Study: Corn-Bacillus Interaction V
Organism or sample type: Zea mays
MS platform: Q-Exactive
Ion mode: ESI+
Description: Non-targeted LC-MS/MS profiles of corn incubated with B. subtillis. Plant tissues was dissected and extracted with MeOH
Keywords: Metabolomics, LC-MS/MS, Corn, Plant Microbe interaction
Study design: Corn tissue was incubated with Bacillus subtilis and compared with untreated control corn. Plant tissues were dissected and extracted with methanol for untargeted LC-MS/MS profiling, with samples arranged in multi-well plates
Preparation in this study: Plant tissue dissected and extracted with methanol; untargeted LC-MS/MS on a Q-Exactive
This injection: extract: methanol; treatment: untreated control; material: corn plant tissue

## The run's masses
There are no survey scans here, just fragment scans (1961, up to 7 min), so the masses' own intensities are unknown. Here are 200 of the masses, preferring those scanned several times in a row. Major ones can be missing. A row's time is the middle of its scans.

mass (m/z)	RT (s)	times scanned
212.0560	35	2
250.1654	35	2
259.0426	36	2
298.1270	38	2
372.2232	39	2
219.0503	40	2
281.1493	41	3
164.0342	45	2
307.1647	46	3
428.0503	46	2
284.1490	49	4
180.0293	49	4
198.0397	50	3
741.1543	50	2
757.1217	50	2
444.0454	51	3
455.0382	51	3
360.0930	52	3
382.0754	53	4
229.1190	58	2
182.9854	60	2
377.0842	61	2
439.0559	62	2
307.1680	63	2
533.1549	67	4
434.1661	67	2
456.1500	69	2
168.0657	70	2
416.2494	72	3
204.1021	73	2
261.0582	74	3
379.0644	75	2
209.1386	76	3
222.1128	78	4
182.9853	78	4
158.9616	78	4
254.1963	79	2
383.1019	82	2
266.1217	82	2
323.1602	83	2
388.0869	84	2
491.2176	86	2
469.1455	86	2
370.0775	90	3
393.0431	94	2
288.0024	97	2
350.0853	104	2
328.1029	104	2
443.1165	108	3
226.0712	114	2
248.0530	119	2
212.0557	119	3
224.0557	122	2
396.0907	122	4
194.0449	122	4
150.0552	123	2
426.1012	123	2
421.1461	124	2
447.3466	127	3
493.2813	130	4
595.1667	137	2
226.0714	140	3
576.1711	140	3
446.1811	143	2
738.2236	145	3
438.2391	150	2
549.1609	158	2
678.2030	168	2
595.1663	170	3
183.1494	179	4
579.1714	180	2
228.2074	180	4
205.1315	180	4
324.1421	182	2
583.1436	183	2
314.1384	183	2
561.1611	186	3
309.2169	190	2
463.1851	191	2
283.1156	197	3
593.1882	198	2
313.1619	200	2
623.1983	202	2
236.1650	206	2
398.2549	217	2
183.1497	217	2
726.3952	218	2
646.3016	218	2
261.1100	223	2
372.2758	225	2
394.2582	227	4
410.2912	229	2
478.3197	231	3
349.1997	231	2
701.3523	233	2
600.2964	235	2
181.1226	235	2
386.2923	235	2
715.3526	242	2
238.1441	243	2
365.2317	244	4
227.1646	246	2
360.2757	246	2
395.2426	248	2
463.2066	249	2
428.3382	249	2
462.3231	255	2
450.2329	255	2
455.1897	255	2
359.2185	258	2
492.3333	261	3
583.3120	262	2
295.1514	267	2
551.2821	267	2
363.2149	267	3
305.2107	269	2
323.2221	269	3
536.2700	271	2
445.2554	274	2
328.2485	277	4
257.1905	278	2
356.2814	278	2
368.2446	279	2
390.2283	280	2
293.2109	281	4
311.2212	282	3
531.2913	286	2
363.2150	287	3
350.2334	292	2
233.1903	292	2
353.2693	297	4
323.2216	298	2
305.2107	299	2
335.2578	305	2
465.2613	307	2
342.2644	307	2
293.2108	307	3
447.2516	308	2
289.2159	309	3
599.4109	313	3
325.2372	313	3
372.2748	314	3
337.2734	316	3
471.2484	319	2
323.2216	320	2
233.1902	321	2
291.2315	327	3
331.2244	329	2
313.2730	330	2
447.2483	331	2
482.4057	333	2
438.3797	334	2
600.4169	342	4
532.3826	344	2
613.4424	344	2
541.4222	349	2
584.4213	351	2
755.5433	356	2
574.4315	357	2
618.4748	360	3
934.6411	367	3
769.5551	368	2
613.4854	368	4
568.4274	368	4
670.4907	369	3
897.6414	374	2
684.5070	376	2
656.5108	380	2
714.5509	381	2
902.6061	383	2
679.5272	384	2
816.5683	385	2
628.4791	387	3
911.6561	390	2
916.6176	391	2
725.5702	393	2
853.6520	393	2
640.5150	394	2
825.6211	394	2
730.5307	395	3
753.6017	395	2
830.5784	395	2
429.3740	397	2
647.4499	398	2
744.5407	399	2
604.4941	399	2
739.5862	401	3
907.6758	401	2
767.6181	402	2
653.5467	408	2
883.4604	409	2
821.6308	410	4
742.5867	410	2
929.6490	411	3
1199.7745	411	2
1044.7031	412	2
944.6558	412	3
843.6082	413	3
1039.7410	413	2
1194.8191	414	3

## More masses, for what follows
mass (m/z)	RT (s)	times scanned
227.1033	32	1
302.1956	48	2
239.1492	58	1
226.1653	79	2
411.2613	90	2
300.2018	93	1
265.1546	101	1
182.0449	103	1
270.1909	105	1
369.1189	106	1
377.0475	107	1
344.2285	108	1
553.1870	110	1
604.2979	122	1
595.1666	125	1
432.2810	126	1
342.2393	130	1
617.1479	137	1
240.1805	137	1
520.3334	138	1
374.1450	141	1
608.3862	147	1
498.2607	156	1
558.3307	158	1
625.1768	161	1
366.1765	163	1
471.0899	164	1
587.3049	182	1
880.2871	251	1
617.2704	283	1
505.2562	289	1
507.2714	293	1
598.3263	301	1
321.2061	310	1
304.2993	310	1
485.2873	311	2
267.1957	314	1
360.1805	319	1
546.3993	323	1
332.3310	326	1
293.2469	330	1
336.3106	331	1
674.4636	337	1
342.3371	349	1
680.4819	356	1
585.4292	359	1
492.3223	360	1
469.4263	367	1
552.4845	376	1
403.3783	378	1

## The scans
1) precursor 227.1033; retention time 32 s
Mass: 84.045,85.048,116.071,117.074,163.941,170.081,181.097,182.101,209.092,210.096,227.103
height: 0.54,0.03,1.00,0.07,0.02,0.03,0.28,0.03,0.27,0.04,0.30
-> [M+H]+ of PyroGlu-Pro (C10H14N2O4); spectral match. O=C1CCC(C(=O)N2CCCC2C(=O)O)N1.
Fragment ions: 84.045 C4H6NO+; 116.071 C5H10NO2+; 181.097 C9H13N2O2+ (loss of CH2O2); 209.092 C10H13N2O3+ (loss of H2O); 227.103 precursor

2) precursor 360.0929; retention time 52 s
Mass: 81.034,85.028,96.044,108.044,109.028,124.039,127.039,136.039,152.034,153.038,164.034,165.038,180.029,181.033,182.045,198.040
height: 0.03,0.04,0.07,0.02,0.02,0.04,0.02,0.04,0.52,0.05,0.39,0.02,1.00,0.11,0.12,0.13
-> Tentatively TRIBOA-glucoside, O=C1C(OC2OC(CO)C(O)C(O)C2O)Oc2cc(O)ccc2N1O or a related isomer (C14H17NO10, [M+H]+). Confidence 0.54.
Fragment ions: 96.044 C5H6NO+; 136.039 C7H6NO2+; 152.034 C7H6NO3+; 164.034 C8H6NO3+; 180.029 C8H6NO4+; 182.045 C8H8NO4+; 198.040 C8H8NO5+

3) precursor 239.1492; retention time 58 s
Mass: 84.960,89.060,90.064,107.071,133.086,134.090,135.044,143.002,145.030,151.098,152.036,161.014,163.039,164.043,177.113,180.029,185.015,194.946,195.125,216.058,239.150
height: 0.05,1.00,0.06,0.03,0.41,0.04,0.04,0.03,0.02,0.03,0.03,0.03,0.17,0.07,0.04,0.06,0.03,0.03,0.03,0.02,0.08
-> [M+H]+ of C10H22O6, probably pentaethylene glycol, OCCOCCOCCOCCOCCO. Confidence 0.82.
Fragment ions: 89.060 C4H9O2+; 133.086 C6H13O3+; 239.150 precursor
Ranked candidates for C10H22O6 [M+H]+: pentaethylene glycol, OCCOCCOCCOCCOCCO, p=0.82; something else, p=0.18

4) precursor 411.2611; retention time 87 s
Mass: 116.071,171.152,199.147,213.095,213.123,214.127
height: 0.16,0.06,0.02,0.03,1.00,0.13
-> Likely CC(C)C(N)C(=O)NC(C(=O)N1CCCC1C(=O)N1CCCC1C(=O)O)C(C)C or a close isomer (C20H34N4O5, [M+H]+). Confidence 0.78. Class: Polypeptides.
Fragment ions: 116.071 C5H10NO2+; 213.123 C10H17N2O3+

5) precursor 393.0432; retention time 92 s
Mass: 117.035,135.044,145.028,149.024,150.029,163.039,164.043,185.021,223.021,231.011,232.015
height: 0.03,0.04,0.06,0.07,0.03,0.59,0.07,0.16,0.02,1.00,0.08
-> Tentatively 2-O-Caffeoylhydroxycitric acid, O=C(O)CC(O)(C(=O)O)C(OC(=O)C=Cc1ccc(O)c(O)c1)C(=O)O (C15H14O11, [M+Na]+). Confidence 0.59.
Fragment ions: 135.044 C8H7O2+; 145.028 C9H5O2+; 149.024 C8H5O3+; 163.039 C9H7O3+; 185.021 C9H6NaO3+; 231.011 C6H8NaO8+
Ranked candidates for C15H14O11 [M+Na]+: 2-O-Caffeoylhydroxycitric acid, O=C(O)CC(O)(C(=O)O)C(OC(=O)C=Cc1ccc(O)c(O)c1)C(=O)O, p=0.59; something else, p=0.41

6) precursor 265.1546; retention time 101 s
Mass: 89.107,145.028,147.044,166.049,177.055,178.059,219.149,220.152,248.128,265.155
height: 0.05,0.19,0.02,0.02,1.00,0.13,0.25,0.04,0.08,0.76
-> Formula C14H20N2O3, ion [M+H]+. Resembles Feruloylputrescine (COc1cc(C=CC(=O)NCCCCN)ccc1O) but not peak for peak; possibly an isomer.
Fragment ions: 89.107 C4H13N2+; 145.028 C9H5O2+; 147.044 C9H7O2+; 177.055 C10H9O3+ (loss of C4H12N2); 248.128 C14H18NO3+ (loss of NH3); 265.155 precursor

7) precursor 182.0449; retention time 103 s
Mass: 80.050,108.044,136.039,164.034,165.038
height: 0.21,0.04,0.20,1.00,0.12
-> Level 3: C8H7NO4 | [M+H]+ | DIBOA or isomer | O=C1C(O)Oc2ccccc2N1O.
Fragment ions: 80.050 C5H6N+; 108.044 C6H6NO+ (loss of C2H2O3); 136.039 C7H6NO2+ (loss of CH2O2); 164.034 C8H6NO3+ (loss of H2O)

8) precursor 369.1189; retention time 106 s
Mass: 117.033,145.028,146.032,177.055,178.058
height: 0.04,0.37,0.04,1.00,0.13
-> Neutral formula C17H20O9 ([M+H]+); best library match 4-Feruloylquinic acid, SMILES COc1cc(C=CC(=O)OC2C(O)CC(O)(C(=O)O)CC2O)ccc1O. Alternative with the same formula: Methyl chlorogenate (COC(=O)C1(O)CC(O)C(O)C(OC(=O)C=Cc2ccc(O)c(O)c2)C1).
Fragment ions: 117.033 C8H5O+; 145.028 C9H5O2+; 177.055 C10H9O3+

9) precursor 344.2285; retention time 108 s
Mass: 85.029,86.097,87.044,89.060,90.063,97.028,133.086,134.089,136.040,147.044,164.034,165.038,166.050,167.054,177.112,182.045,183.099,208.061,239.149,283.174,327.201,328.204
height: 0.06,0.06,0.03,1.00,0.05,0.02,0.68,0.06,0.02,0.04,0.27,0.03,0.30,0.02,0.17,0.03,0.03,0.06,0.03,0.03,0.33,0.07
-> [M+NH4]+ of C14H30O8: heptaethylene glycol, OCCOCCOCCOCCOCCOCCOCCO. Confidence 0.92.
Fragment ions: 85.029 C4H5O2+; 89.060 C4H9O2+; 133.086 C6H13O3+; 177.112 C8H17O4+; 327.201 C14H31O8+ (loss of NH3)
Ranked candidates for C14H30O8 [M+NH4]+: heptaethylene glycol, OCCOCCOCCOCCOCCOCCOCCO, p=0.92; something else, p=0.08

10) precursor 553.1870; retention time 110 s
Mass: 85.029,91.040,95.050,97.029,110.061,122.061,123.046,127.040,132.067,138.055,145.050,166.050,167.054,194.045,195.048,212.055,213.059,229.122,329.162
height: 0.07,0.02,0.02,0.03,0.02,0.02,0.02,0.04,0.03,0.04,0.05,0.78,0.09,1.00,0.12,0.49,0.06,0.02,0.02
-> Tentatively DIBOA dihexose, COc1ccc2c(c1)OC(OC1OC(CO)C(O)C(OC3OC(CO)C(O)C(O)C3O)C1O)C(=O)N2O or a related isomer (C21H29NO15, [M+NH4]+). Confidence 0.53. Class: Benzoxazines.
Fragment ions: 85.029 C4H5O2+; 138.055 C7H8NO2+; 145.050 C6H9O4+; 166.050 C8H8NO3+; 194.045 C9H8NO4+; 212.055 C9H10NO5+
Ranked candidates for C21H29NO15 [M+NH4]+: DIBOA dihexose, COc1ccc2c(c1)OC(OC1OC(CO)C(O)C(OC3OC(CO)C(O)C(O)C3O)C1O)C(=O)N2O, p=0.26; COc1ccc2c(c1)OC(OC1OC(CO)C(O)C(O)C1O)C(=O)N2OC1OC(CO)C(O)C(O)C1O, p=0.13; COc1ccc2c(c1)OC(OC1OC(COC3OC(CO)C(O)C(O)C3O)C(O)C(O)C1O)C(=O)N2O (in silico), p=0.05; COc1ccc2c(c1)OC(OC1OC(CO)C(OC3OC(CO)C(O)C(O)C3O)C(O)C1O)C(=O)N2O (in silico), p=0.03; DIMBOA + O-Hex-Hex, COc1ccc2c(c1)OC(OC1OC(CO)C(O)C(O)C1OC1OC(CO)C(O)C(O)C1O)C(=O)N2O (in silico), p=0.03; something else, p=0.50

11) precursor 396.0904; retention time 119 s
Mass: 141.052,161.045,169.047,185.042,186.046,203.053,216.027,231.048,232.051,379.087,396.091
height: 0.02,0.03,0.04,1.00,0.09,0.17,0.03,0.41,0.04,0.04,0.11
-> Likely DIMBOA + O-Hex, COc1ccc2c(c1)OC(OC1OC(CO)C(O)C(O)C1O)C(=O)N2O or a close isomer (C15H19NO10, [M+Na]+). Confidence 0.86.
Fragment ions: 185.042 C6H10NaO5+; 203.053 C6H12NaO6+; 231.048 C7H12NaO7+; 396.091 precursor

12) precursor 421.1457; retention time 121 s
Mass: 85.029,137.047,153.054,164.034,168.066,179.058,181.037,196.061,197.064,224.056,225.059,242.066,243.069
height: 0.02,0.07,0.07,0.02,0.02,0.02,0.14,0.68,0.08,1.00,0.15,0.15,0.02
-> Likely COc1ccc2c(c1OC)OC(OC1OC(CO)C(O)C(O)C1O)C(=O)N2O or a close isomer (C16H21NO11, [M+NH4]+). Confidence 0.72.
Fragment ions: 153.054 C8H9O3+; 181.037 C8H7NO4+•; 196.061 C9H10NO4+; 224.056 C10H10NO5+; 242.066 C10H12NO6+

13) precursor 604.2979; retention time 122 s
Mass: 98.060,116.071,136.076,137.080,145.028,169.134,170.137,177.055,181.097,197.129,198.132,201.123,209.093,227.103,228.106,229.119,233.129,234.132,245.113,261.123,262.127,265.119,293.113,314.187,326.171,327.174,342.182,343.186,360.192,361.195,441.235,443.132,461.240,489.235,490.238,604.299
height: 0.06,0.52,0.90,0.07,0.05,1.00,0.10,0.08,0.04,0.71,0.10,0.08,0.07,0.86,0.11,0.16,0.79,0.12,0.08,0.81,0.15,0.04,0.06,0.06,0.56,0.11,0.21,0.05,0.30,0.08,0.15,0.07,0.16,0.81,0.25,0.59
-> Likely beta-casochemotide-1, CC(C)C(NC(=O)C1CCCN1C(=O)C(N)Cc1ccc(O)cc1)C(=O)NC(CCC(=O)O)C(=O)N1CCCC1C(=O)O or a close isomer (C29H41N5O9, [M+H]+). Confidence 0.78. Class: Polypeptides.
Fragment ions: 98.060 C5H8NO+; 116.071 C5H10NO2+; 136.076 C8H10NO+; 145.028 C9H5O2+; 169.134 C9H17N2O+; 177.055 C10H9O3+; 181.097 C9H13N2O2+; 197.129 C10H17N2O2+; 201.123 C9H17N2O3+; 209.093 C10H13N2O3+; 227.103 C10H15N2O4+; 229.119 C10H17N2O4+; 233.129 C13H17N2O2+; 245.113 C10H17N2O5+; 261.123 C14H17N2O3+; 265.119 C13H17N2O4+; 293.113 C14H17N2O5+; 314.187 C18H24N3O2+; 326.171 C15H24N3O5+; 342.182 C19H24N3O3+; 360.192 C19H26N3O4+; 441.235 C20H33N4O7+; 443.132 C23H23O9+; 461.240 C23H33N4O6+; 489.235 C24H33N4O7+; 604.299 precursor

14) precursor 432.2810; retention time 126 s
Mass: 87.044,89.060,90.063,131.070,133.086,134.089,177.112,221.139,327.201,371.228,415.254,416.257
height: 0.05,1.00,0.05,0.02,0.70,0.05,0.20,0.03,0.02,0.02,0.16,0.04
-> [M+NH4]+ of C18H38O10, probably Nonaethylene glycol, OCCOCCOCCOCCOCCOCCOCCOCCOCCO. Confidence 0.88. Class: Organooxygen compounds.
Fragment ions: 87.044 C4H7O2+; 89.060 C4H9O2+; 133.086 C6H13O3+; 177.112 C8H17O4+; 415.254 C18H39O10+ (loss of NH3)
Ranked candidates for C18H38O10 [M+NH4]+: Nonaethylene glycol, OCCOCCOCCOCCOCCOCCOCCOCCOCCO, p=0.88; something else, p=0.12

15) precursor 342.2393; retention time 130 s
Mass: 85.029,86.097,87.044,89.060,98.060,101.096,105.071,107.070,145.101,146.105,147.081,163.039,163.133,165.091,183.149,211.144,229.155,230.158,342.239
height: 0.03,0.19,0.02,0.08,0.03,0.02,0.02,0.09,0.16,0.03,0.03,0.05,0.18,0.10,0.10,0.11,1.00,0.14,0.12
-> [M+H]+ of C17H31N3O4. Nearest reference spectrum diprotin A, CCC(C)C(N)C(=O)N1CCCC1C(=O)NC(C(=O)O)C(C)CC; the fit is partial, so an isomer is as likely.
Fragment ions: 86.097 C5H12N+; 98.060 C5H8NO+; 183.149 C10H19N2O+; 211.144 C11H19N2O2+; 229.155 C11H21N2O3+; 342.239 precursor

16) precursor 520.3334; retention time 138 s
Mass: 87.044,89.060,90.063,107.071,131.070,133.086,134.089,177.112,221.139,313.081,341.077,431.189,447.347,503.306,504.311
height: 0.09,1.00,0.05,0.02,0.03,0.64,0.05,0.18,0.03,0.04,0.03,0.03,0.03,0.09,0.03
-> [M+NH4]+ of undecaethylene glycol (C22H46O12); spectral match. OCCOCCOCCOCCOCCOCCOCCOCCOCCOCCOCCO Stereochemistry is not determined.
Fragment ions: 87.044 C4H7O2+; 89.060 C4H9O2+; 131.070 C6H11O3+; 133.086 C6H13O3+; 177.112 C8H17O4+; 221.139 C10H21O5+; 503.306 C22H47O12+ (loss of NH3)

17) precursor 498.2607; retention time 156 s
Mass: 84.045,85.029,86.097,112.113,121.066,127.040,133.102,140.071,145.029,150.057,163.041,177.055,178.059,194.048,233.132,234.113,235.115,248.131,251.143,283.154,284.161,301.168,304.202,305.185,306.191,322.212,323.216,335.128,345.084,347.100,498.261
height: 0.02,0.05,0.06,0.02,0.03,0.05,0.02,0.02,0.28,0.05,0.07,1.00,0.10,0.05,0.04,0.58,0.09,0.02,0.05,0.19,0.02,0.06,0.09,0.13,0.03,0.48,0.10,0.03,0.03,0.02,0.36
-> [M+H]+ of C27H35N3O6. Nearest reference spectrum Di-feruloyl-spermidine, C(CCNCCCCNC(=O)C=Cc1ccc(O)c(OC)c1)NC(=O)C=Cc1ccc(O)c(OC)c1; the fit is partial, so an isomer is as likely.
Fragment ions: 145.029 C9H5O2+; 177.055 C10H9O3+; 234.113 C13H16NO3+; 305.185 C17H25N2O3+; 322.212 C17H28N3O3+; 498.261 precursor

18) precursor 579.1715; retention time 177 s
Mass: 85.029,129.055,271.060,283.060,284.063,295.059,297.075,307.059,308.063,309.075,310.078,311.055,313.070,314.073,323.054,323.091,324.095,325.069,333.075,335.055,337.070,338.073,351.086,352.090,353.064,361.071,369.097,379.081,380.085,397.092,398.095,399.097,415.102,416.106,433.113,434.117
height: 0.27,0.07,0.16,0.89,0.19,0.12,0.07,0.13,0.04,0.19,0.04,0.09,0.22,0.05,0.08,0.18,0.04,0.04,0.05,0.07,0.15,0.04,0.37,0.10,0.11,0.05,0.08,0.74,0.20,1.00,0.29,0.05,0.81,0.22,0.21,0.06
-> Tentative: isovitexin 2''-O-rhamnoside (C27H30O14, [M+H]+), CC1OC(OC2C(c3c(O)cc4oc(-c5ccc(O)cc5)cc(=O)c4c3O)OC(CO)C(O)C2O)C(O)C(O)C1O, or a close isomer. The spectrum does not separate it from Vitexin-2''-O-rhamnoside (CC1OC(OC2C(c3c(O)cc(O)c4c(=O)cc(-c5ccc(O)cc5)oc34)OC(CO)C(O)C2O)C(O)C(O)C1O).
Fragment ions: 85.029 C4H5O2+; 129.055 C6H9O3+; 271.060 C15H11O5+; 283.060 C16H11O5+; 295.059 C17H11O5+; 297.075 C17H13O5+; 307.059 C18H11O5+; 309.075 C18H13O5+; 313.070 C17H13O6+; 323.091 C19H15O5+; 337.070 C19H13O6+; 351.086 C20H15O6+; 397.092 C21H17O8+; 415.102 C21H19O9+; 433.113 C21H21O10+

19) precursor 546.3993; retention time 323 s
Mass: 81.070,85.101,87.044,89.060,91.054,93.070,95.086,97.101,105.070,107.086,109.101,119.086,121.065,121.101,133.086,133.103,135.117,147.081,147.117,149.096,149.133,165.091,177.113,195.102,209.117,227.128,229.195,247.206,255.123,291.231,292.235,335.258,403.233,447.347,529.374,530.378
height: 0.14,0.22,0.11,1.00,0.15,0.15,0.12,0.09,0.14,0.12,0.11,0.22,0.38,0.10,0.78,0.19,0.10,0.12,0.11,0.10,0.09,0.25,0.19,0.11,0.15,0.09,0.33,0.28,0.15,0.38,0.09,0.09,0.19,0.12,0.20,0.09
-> Tentatively CCCCCCCCCc1ccc(OCCOCCOCCOCCOCCOCCOCCO)cc1 or a related isomer (C29H52O8, [M+NH4]+). Confidence 0.52.
Fragment ions: 81.070 C6H9+; 85.101 C6H13+; 87.044 C4H7O2+; 91.054 C7H7+; 93.070 C7H9+; 95.086 C7H11+; 97.101 C7H13+; 105.070 C8H9+; 107.086 C8H11+; 109.101 C8H13+; 119.086 C9H11+; 121.065 C8H9O+; 121.101 C9H13+; 135.117 C10H15+; 147.081 C10H11O+; 147.117 C11H15+; 149.096 C10H13O+; 149.133 C11H17+; 165.091 C10H13O2+; 195.102 C11H15O3+; 209.117 C12H17O3+; 227.128 C12H19O4+; 229.195 C17H25+; 247.206 C17H27O+; 255.123 C13H19O5+; 291.231 C19H31O2+; 403.233 C20H35O8+; 447.347 C28H47O4+; 529.374 C29H53O8+ (loss of NH3)
Ranked candidates for C29H52O8 [M+NH4]+: CCCCCCCCCc1ccc(OCCOCCOCCOCCOCCOCCOCCO)cc1, p=0.23; CCCCCCC(C)(C)c1ccc(OCCOCCOCCOCCOCCOCCOCCO)cc1, p=0.11; CCCCCCCCCc1ccccc1OCCOCCOCCOCCOCCOCCOCCO, p=0.05; CCC(C)CCC(CC)c1ccc(OCCOCCOCCOCCOCCOCCOCCO)cc1, p=0.04; something else, p=0.57

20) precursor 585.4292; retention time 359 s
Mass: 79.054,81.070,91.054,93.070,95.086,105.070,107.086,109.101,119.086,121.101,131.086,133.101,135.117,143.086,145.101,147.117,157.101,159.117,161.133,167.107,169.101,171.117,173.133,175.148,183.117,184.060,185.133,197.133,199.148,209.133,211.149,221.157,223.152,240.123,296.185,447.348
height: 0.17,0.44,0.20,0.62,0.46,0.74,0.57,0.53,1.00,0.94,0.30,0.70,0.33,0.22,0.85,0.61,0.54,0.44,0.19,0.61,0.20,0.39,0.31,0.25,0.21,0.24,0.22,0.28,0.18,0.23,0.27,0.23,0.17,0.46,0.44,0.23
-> [M+H]+ of C40H56O3. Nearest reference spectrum Antheraxanthin, CC(C=CC=C(C)C=CC1=C(C)CC(O)CC1(C)C)=CC=CC=C(C)C=CC=C(C)C=CC12OC1(C)CC(O)CC2(C)C; the fit is partial, so an isomer is as likely.
Fragment ions: 93.070 C7H9+; 95.086 C7H11+; 105.070 C8H9+; 107.086 C8H11+; 109.101 C8H13+; 119.086 C9H11+; 121.101 C9H13+; 131.086 C10H11+; 133.101 C10H13+; 135.117 C10H15+; 143.086 C11H11+; 145.101 C11H13+; 147.117 C11H15+; 157.101 C12H13+; 159.117 C12H15+; 161.133 C12H17+; 169.101 C13H13+; 171.117 C13H15+; 173.133 C13H17+; 175.148 C13H19+; 183.117 C14H15+; 185.133 C14H17+; 197.133 C15H17+; 199.148 C15H19+; 209.133 C16H17+; 211.149 C16H19+

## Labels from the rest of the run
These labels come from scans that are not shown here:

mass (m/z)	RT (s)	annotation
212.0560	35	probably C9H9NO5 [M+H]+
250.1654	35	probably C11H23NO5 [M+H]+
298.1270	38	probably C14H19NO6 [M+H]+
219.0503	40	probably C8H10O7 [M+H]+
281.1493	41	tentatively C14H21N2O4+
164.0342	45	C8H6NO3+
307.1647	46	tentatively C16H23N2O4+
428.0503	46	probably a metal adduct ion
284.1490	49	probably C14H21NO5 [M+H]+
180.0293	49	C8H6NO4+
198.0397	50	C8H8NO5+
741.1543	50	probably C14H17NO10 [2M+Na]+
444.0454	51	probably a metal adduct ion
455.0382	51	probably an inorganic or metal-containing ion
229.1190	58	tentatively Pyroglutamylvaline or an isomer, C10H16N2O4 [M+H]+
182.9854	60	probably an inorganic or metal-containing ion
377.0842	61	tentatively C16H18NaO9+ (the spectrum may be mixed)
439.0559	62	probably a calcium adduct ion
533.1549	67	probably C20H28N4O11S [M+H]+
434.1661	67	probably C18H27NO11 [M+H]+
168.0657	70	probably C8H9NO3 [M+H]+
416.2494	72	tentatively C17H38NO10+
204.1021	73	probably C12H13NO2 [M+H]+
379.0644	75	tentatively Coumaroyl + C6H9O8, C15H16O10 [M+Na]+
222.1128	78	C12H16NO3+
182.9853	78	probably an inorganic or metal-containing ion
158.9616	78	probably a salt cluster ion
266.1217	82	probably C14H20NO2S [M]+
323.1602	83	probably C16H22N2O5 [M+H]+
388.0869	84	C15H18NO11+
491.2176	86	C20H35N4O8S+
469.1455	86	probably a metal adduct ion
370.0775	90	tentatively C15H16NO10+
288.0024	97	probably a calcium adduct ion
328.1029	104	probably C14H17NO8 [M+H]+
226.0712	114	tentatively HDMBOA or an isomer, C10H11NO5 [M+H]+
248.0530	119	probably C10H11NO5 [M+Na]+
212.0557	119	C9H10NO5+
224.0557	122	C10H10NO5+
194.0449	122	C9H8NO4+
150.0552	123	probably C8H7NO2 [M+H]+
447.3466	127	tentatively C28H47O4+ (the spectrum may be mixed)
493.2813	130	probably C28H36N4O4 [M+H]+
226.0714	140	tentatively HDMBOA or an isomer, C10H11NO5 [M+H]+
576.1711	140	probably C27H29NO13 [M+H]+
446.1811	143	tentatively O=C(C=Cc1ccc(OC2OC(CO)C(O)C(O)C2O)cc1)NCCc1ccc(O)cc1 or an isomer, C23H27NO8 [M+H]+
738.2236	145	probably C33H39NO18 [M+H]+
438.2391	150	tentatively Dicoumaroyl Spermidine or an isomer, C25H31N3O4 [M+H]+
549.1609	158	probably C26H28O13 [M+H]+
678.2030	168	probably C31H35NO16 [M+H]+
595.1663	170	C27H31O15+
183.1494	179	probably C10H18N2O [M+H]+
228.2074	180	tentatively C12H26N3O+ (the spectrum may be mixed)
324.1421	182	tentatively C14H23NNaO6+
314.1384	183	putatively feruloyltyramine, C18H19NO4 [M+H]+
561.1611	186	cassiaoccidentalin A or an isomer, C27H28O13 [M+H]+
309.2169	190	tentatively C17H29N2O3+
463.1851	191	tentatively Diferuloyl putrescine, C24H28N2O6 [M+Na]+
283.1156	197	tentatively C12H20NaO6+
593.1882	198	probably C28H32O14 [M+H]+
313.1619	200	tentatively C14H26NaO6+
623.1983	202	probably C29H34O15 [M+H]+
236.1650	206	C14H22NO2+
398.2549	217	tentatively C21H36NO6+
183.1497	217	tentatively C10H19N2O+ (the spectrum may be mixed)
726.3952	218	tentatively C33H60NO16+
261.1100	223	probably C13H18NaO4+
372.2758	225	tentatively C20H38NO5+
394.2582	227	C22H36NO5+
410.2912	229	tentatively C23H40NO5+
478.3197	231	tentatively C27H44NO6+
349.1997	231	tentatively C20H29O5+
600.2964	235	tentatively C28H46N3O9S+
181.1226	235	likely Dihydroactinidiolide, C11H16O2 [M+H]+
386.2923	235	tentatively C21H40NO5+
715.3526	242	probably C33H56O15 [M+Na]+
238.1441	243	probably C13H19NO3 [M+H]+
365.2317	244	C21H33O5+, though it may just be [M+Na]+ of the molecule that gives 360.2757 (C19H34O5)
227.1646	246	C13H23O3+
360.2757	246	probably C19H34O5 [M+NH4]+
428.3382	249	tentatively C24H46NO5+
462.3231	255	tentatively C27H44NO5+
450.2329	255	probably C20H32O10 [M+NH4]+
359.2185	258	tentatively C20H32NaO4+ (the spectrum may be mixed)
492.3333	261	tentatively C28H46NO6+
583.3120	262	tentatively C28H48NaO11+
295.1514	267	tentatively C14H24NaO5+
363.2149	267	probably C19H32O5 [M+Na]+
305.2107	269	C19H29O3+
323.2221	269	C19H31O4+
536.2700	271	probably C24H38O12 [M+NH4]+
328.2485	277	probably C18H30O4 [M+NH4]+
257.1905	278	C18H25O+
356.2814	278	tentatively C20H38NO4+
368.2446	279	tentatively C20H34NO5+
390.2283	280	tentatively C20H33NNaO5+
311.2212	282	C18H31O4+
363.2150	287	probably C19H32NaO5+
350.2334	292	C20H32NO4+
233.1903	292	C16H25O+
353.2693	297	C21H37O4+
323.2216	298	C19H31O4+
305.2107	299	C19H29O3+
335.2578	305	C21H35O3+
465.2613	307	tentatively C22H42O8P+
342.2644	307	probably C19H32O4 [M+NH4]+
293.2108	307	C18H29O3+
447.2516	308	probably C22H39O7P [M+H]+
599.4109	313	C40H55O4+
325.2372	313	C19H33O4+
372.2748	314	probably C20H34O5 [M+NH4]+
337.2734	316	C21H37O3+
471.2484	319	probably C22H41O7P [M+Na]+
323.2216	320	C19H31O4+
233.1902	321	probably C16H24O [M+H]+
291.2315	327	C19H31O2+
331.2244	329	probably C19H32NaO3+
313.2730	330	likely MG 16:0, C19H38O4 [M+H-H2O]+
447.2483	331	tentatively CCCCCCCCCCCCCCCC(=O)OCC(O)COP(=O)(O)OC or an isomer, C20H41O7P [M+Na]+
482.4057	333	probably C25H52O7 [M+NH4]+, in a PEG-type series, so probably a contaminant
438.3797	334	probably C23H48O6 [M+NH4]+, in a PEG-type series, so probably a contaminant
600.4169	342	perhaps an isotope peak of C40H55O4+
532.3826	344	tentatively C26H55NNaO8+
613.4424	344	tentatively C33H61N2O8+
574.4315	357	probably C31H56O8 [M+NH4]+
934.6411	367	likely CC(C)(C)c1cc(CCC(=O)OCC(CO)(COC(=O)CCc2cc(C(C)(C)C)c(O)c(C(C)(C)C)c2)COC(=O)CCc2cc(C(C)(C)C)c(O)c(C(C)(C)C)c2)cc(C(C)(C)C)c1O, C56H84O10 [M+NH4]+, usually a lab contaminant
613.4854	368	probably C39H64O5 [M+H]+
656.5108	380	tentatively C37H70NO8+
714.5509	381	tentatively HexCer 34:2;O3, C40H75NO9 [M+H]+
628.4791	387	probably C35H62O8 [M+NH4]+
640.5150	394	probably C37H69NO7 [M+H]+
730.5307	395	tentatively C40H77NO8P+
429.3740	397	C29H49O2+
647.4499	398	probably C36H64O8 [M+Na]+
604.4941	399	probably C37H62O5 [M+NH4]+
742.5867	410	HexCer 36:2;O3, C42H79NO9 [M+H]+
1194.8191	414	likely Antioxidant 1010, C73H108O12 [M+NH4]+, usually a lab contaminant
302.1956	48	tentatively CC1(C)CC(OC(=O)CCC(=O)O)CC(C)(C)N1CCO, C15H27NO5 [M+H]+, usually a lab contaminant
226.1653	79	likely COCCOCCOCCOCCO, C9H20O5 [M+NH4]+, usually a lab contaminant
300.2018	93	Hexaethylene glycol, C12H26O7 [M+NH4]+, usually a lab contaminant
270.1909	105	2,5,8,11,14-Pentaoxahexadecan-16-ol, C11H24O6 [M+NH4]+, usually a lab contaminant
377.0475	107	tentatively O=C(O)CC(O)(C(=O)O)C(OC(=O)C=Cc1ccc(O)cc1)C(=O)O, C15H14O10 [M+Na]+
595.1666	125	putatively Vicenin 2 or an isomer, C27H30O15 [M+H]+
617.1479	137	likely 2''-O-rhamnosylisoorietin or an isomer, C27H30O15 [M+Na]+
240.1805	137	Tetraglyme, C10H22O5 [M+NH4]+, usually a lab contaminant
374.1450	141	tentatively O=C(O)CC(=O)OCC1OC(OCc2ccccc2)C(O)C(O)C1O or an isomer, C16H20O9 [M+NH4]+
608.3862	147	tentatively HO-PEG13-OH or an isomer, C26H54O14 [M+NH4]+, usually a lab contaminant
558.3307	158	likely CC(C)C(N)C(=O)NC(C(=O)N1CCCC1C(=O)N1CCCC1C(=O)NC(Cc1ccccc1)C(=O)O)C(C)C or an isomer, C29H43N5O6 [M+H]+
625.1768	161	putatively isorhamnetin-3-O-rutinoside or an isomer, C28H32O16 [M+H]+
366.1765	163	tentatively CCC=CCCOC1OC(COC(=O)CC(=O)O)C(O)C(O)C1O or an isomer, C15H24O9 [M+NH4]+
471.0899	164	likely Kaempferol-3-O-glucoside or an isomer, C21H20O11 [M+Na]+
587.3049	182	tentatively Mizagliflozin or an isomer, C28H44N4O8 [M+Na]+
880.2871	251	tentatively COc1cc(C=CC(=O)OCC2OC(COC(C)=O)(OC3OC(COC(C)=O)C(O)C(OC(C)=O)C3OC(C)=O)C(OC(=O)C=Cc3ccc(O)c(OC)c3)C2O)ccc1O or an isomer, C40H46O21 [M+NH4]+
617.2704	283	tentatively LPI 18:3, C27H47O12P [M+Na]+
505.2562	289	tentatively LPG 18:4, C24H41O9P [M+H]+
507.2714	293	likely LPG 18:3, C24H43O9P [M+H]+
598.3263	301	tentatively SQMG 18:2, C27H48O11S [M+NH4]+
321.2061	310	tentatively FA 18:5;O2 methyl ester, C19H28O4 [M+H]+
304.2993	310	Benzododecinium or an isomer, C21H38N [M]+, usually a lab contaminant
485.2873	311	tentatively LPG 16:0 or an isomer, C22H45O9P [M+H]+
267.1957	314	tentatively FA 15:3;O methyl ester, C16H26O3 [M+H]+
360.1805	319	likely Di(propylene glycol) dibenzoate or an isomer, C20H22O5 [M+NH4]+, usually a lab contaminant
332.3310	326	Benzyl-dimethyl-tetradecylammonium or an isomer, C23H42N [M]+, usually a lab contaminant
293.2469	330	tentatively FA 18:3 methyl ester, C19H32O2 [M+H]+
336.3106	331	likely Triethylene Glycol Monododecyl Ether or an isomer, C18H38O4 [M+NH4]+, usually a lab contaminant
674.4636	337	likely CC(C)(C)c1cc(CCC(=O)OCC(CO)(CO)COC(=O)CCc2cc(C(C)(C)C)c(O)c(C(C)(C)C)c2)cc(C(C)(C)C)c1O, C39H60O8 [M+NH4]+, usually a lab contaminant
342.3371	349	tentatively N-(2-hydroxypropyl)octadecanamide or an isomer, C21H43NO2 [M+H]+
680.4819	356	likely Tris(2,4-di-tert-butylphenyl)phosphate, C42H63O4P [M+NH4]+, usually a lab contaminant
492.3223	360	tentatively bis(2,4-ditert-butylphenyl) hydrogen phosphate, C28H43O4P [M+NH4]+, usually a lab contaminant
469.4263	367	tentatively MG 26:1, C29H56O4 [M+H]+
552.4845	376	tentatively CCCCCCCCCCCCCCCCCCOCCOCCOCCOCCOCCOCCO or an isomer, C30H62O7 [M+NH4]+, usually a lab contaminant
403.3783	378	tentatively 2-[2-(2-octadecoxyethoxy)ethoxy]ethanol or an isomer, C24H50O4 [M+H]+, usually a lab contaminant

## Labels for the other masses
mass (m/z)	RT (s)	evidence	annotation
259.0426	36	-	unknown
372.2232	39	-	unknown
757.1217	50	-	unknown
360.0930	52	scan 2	tentatively TRIBOA-glucoside or an isomer, C14H17NO10 [M+H]+
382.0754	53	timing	probably [M+Na]+ of the molecule that gives 360.0930 (tentatively TRIBOA-glucoside or an isomer)
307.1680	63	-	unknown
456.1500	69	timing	probably [M+Na]+ of the molecule that gives 434.1661 (C18H27NO11)
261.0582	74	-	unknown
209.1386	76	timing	probably [M+H]+ of the molecule that gives 226.1653 (likely COCCOCCOCCOCCO), usually a lab contaminant
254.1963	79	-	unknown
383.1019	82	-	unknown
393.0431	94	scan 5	tentatively 2-O-Caffeoylhydroxycitric acid, C15H14O11 [M+Na]+
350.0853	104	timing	probably [M+Na]+ of the molecule that gives 328.1029 (C14H17NO8)
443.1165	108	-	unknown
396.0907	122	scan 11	likely DIMBOA + O-Hex or an isomer, C15H19NO10 [M+Na]+
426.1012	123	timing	probably [M+Na]+ of the molecule that gives 421.1461 (C16H21NO11)
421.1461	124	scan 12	likely COc1ccc2c(c1OC)OC(OC1OC(CO)C(O)C(O)C1O)C(=O)N2O or an isomer, C16H21NO11 [M+NH4]+
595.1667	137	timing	probably [M+H]+ of the molecule that gives 617.1479 (likely 2''-O-rhamnosylisoorietin or an isomer)
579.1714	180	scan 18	tentatively isovitexin 2''-O-rhamnoside or an isomer, C27H30O14 [M+H]+
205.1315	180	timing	probably [M+Na]+ of the molecule that gives 183.1494 (C10H18N2O)
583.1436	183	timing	probably [M+Na]+ of the molecule that gives 561.1611 (cassiaoccidentalin A or an isomer)
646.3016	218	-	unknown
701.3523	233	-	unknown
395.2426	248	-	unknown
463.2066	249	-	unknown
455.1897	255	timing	probably [M+Na]+ of the molecule that gives 450.2329 (C20H32O10)
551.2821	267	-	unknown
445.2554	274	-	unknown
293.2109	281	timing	probably [M+H-H2O]+ of the molecule that gives 328.2485 (C18H30O4)
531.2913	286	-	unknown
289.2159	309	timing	probably [M+H-2H2O]+ of the molecule that gives 342.2644 (C19H32O4)
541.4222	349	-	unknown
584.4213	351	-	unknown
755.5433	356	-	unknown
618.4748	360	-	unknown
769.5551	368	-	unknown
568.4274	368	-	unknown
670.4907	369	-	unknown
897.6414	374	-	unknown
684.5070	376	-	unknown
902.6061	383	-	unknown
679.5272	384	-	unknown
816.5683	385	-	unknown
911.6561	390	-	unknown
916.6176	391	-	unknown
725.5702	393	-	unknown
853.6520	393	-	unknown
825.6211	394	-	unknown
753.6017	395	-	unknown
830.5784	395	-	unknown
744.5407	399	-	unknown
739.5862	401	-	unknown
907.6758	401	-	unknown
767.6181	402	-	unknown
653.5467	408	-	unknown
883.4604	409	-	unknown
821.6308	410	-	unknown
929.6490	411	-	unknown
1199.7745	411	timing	probably [M+Na]+ of the molecule that gives 1194.8191 (likely Antioxidant 1010), usually a lab contaminant
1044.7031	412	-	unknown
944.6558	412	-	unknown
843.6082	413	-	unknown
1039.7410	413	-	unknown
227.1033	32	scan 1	putatively PyroGlu-Pro, C10H14N2O4 [M+H]+
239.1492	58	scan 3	likely pentaethylene glycol, C10H22O6 [M+H]+, usually a lab contaminant
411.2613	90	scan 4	likely CC(C)C(N)C(=O)NC(C(=O)N1CCCC1C(=O)N1CCCC1C(=O)O)C(C)C or an isomer, C20H34N4O5 [M+H]+
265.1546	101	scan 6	tentatively Feruloylputrescine or an isomer, C14H20N2O3 [M+H]+
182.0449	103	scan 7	tentatively DIBOA or an isomer, C8H7NO4 [M+H]+
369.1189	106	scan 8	putatively 4-Feruloylquinic acid or an isomer, C17H20O9 [M+H]+
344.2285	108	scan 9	heptaethylene glycol, C14H30O8 [M+NH4]+, usually a lab contaminant
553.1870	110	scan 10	tentatively DIBOA dihexose or an isomer, C21H29NO15 [M+NH4]+
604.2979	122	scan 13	likely beta-casochemotide-1 or an isomer, C29H41N5O9 [M+H]+
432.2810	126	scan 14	likely Nonaethylene glycol, C18H38O10 [M+NH4]+, usually a lab contaminant
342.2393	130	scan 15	tentatively diprotin A or an isomer, C17H31N3O4 [M+H]+
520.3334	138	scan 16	putatively undecaethylene glycol, C22H46O12 [M+NH4]+, usually a lab contaminant
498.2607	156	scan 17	tentatively Di-feruloyl-spermidine or an isomer, C27H35N3O6 [M+H]+
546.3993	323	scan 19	tentatively CCCCCCCCCc1ccc(OCCOCCOCCOCCOCCOCCOCCO)cc1 or an isomer, C29H52O8 [M+NH4]+, usually a lab contaminant
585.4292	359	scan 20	tentatively Antheraxanthin or an isomer, C40H56O3 [M+H]+

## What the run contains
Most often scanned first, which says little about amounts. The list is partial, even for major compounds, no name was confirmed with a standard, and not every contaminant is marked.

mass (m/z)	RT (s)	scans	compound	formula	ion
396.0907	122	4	likely DIMBOA + O-Hex or an isomer	C15H19NO10	[M+Na]+
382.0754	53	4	tentatively TRIBOA-glucoside or an isomer	C14H17NO10	probably [M+Na]+
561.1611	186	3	cassiaoccidentalin A or an isomer	C27H28O13	[M+H]+
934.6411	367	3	likely CC(C)(C)c1cc(CCC(=O)OCC(CO)(COC(=O)CCc2cc(C(C)(C)C)c(O)c(C(C)(C)C)c2)COC(=O)CCc2cc(C(C)(C)C)c(O)c(C(C)(C)C)c2)cc(C(C)(C)C)c1O, usually a lab contaminant	C56H84O10	[M+NH4]+
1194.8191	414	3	likely Antioxidant 1010, usually a lab contaminant	C73H108O12	[M+NH4]+
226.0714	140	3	tentatively HDMBOA or an isomer	C10H11NO5	[M+H]+
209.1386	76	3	likely COCCOCCOCCOCCO, usually a lab contaminant	C9H20O5	probably [M+H]+
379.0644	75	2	tentatively Coumaroyl + C6H9O8	C15H16O10	[M+Na]+
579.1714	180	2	tentatively isovitexin 2''-O-rhamnoside or an isomer	C27H30O14	[M+H]+
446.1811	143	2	tentatively O=C(C=Cc1ccc(OC2OC(CO)C(O)C(O)C2O)cc1)NCCc1ccc(O)cc1 or an isomer	C23H27NO8	[M+H]+
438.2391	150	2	tentatively Dicoumaroyl Spermidine or an isomer	C25H31N3O4	[M+H]+
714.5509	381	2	tentatively HexCer 34:2;O3	C40H75NO9	[M+H]+
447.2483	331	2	tentatively CCCCCCCCCCCCCCCC(=O)OCC(O)COP(=O)(O)OC or an isomer	C20H41O7P	[M+Na]+
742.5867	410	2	HexCer 36:2;O3	C42H79NO9	[M+H]+
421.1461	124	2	likely COc1ccc2c(c1OC)OC(OC1OC(CO)C(O)C(O)C1O)C(=O)N2O or an isomer	C16H21NO11	[M+NH4]+
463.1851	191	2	tentatively Diferuloyl putrescine	C24H28N2O6	[M+Na]+
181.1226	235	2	likely Dihydroactinidiolide	C11H16O2	[M+H]+
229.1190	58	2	tentatively Pyroglutamylvaline or an isomer	C10H16N2O4	[M+H]+
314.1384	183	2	putatively feruloyltyramine	C18H19NO4	[M+H]+
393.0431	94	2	tentatively 2-O-Caffeoylhydroxycitric acid	C15H14O11	[M+Na]+
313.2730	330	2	likely MG 16:0	C19H38O4	[M+H-H2O]+
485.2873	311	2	tentatively LPG 16:0 or an isomer	C22H45O9P	[M+H]+
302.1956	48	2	tentatively CC1(C)CC(OC(=O)CCC(=O)O)CC(C)(C)N1CCO, usually a lab contaminant	C15H27NO5	[M+H]+
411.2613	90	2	likely CC(C)C(N)C(=O)NC(C(=O)N1CCCC1C(=O)N1CCCC1C(=O)O)C(C)C or an isomer	C20H34N4O5	[M+H]+
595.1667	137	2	likely 2''-O-rhamnosylisoorietin or an isomer	C27H30O15	probably [M+H]+
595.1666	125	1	putatively Vicenin 2 or an isomer	C27H30O15	[M+H]+
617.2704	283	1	tentatively LPI 18:3	C27H47O12P	[M+Na]+
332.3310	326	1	Benzyl-dimethyl-tetradecylammonium or an isomer, usually a lab contaminant	C23H42N	[M]+
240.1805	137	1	Tetraglyme, usually a lab contaminant	C10H22O5	[M+NH4]+
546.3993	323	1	tentatively CCCCCCCCCc1ccc(OCCOCCOCCOCCOCCOCCOCCO)cc1 or an isomer, usually a lab contaminant	C29H52O8	[M+NH4]+
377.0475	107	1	tentatively O=C(O)CC(O)(C(=O)O)C(OC(=O)C=Cc1ccc(O)cc1)C(=O)O	C15H14O10	[M+Na]+
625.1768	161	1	putatively isorhamnetin-3-O-rutinoside or an isomer	C28H32O16	[M+H]+
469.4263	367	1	tentatively MG 26:1	C29H56O4	[M+H]+
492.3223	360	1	tentatively bis(2,4-ditert-butylphenyl) hydrogen phosphate, usually a lab contaminant	C28H43O4P	[M+NH4]+
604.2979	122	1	likely beta-casochemotide-1 or an isomer	C29H41N5O9	[M+H]+
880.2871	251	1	tentatively COc1cc(C=CC(=O)OCC2OC(COC(C)=O)(OC3OC(COC(C)=O)C(O)C(OC(C)=O)C3OC(C)=O)C(OC(=O)C=Cc3ccc(O)c(OC)c3)C2O)ccc1O or an isomer	C40H46O21	[M+NH4]+
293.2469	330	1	tentatively FA 18:3 methyl ester	C19H32O2	[M+H]+
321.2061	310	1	tentatively FA 18:5;O2 methyl ester	C19H28O4	[M+H]+
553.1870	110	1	tentatively DIBOA dihexose or an isomer	C21H29NO15	[M+NH4]+
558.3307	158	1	likely CC(C)C(N)C(=O)NC(C(=O)N1CCCC1C(=O)N1CCCC1C(=O)NC(Cc1ccccc1)C(=O)O)C(C)C or an isomer	C29H43N5O6	[M+H]+
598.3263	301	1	tentatively SQMG 18:2	C27H48O11S	[M+NH4]+
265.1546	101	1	tentatively Feruloylputrescine or an isomer	C14H20N2O3	[M+H]+
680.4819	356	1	likely Tris(2,4-di-tert-butylphenyl)phosphate, usually a lab contaminant	C42H63O4P	[M+NH4]+
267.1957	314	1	tentatively FA 15:3;O methyl ester	C16H26O3	[M+H]+
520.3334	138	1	putatively undecaethylene glycol, usually a lab contaminant	C22H46O12	[M+NH4]+
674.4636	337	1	likely CC(C)(C)c1cc(CCC(=O)OCC(CO)(CO)COC(=O)CCc2cc(C(C)(C)C)c(O)c(C(C)(C)C)c2)cc(C(C)(C)C)c1O, usually a lab contaminant	C39H60O8	[M+NH4]+
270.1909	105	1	2,5,8,11,14-Pentaoxahexadecan-16-ol, usually a lab contaminant	C11H24O6	[M+NH4]+
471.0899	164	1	likely Kaempferol-3-O-glucoside or an isomer	C21H20O11	[M+Na]+
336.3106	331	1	likely Triethylene Glycol Monododecyl Ether or an isomer, usually a lab contaminant	C18H38O4	[M+NH4]+
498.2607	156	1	tentatively Di-feruloyl-spermidine or an isomer	C27H35N3O6	[M+H]+
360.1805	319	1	likely Di(propylene glycol) dibenzoate or an isomer, usually a lab contaminant	C20H22O5	[M+NH4]+
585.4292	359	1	tentatively Antheraxanthin or an isomer	C40H56O3	[M+H]+
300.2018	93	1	Hexaethylene glycol, usually a lab contaminant	C12H26O7	[M+NH4]+
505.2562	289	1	tentatively LPG 18:4	C24H41O9P	[M+H]+
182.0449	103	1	tentatively DIBOA or an isomer	C8H7NO4	[M+H]+
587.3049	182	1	tentatively Mizagliflozin or an isomer	C28H44N4O8	[M+Na]+
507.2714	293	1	likely LPG 18:3	C24H43O9P	[M+H]+
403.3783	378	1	tentatively 2-[2-(2-octadecoxyethoxy)ethoxy]ethanol or an isomer, usually a lab contaminant	C24H50O4	[M+H]+
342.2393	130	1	tentatively diprotin A or an isomer	C17H31N3O4	[M+H]+
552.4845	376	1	tentatively CCCCCCCCCCCCCCCCCCOCCOCCOCCOCCOCCOCCO or an isomer, usually a lab contaminant	C30H62O7	[M+NH4]+
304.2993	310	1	Benzododecinium or an isomer, usually a lab contaminant	C21H38N	[M]+
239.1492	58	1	likely pentaethylene glycol, usually a lab contaminant	C10H22O6	[M+H]+
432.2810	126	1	likely Nonaethylene glycol, usually a lab contaminant	C18H38O10	[M+NH4]+
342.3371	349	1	tentatively N-(2-hydroxypropyl)octadecanamide or an isomer	C21H43NO2	[M+H]+
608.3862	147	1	tentatively HO-PEG13-OH or an isomer, usually a lab contaminant	C26H54O14	[M+NH4]+
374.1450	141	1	tentatively O=C(O)CC(=O)OCC1OC(OCc2ccccc2)C(O)C(O)C1O or an isomer	C16H20O9	[M+NH4]+
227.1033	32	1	putatively PyroGlu-Pro	C10H14N2O4	[M+H]+
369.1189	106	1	putatively 4-Feruloylquinic acid or an isomer	C17H20O9	[M+H]+
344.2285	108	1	heptaethylene glycol, usually a lab contaminant	C14H30O8	[M+NH4]+
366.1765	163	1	tentatively CCC=CCCOC1OC(COC(=O)CC(=O)O)C(O)C(O)C1O or an isomer	C15H24O9	[M+NH4]+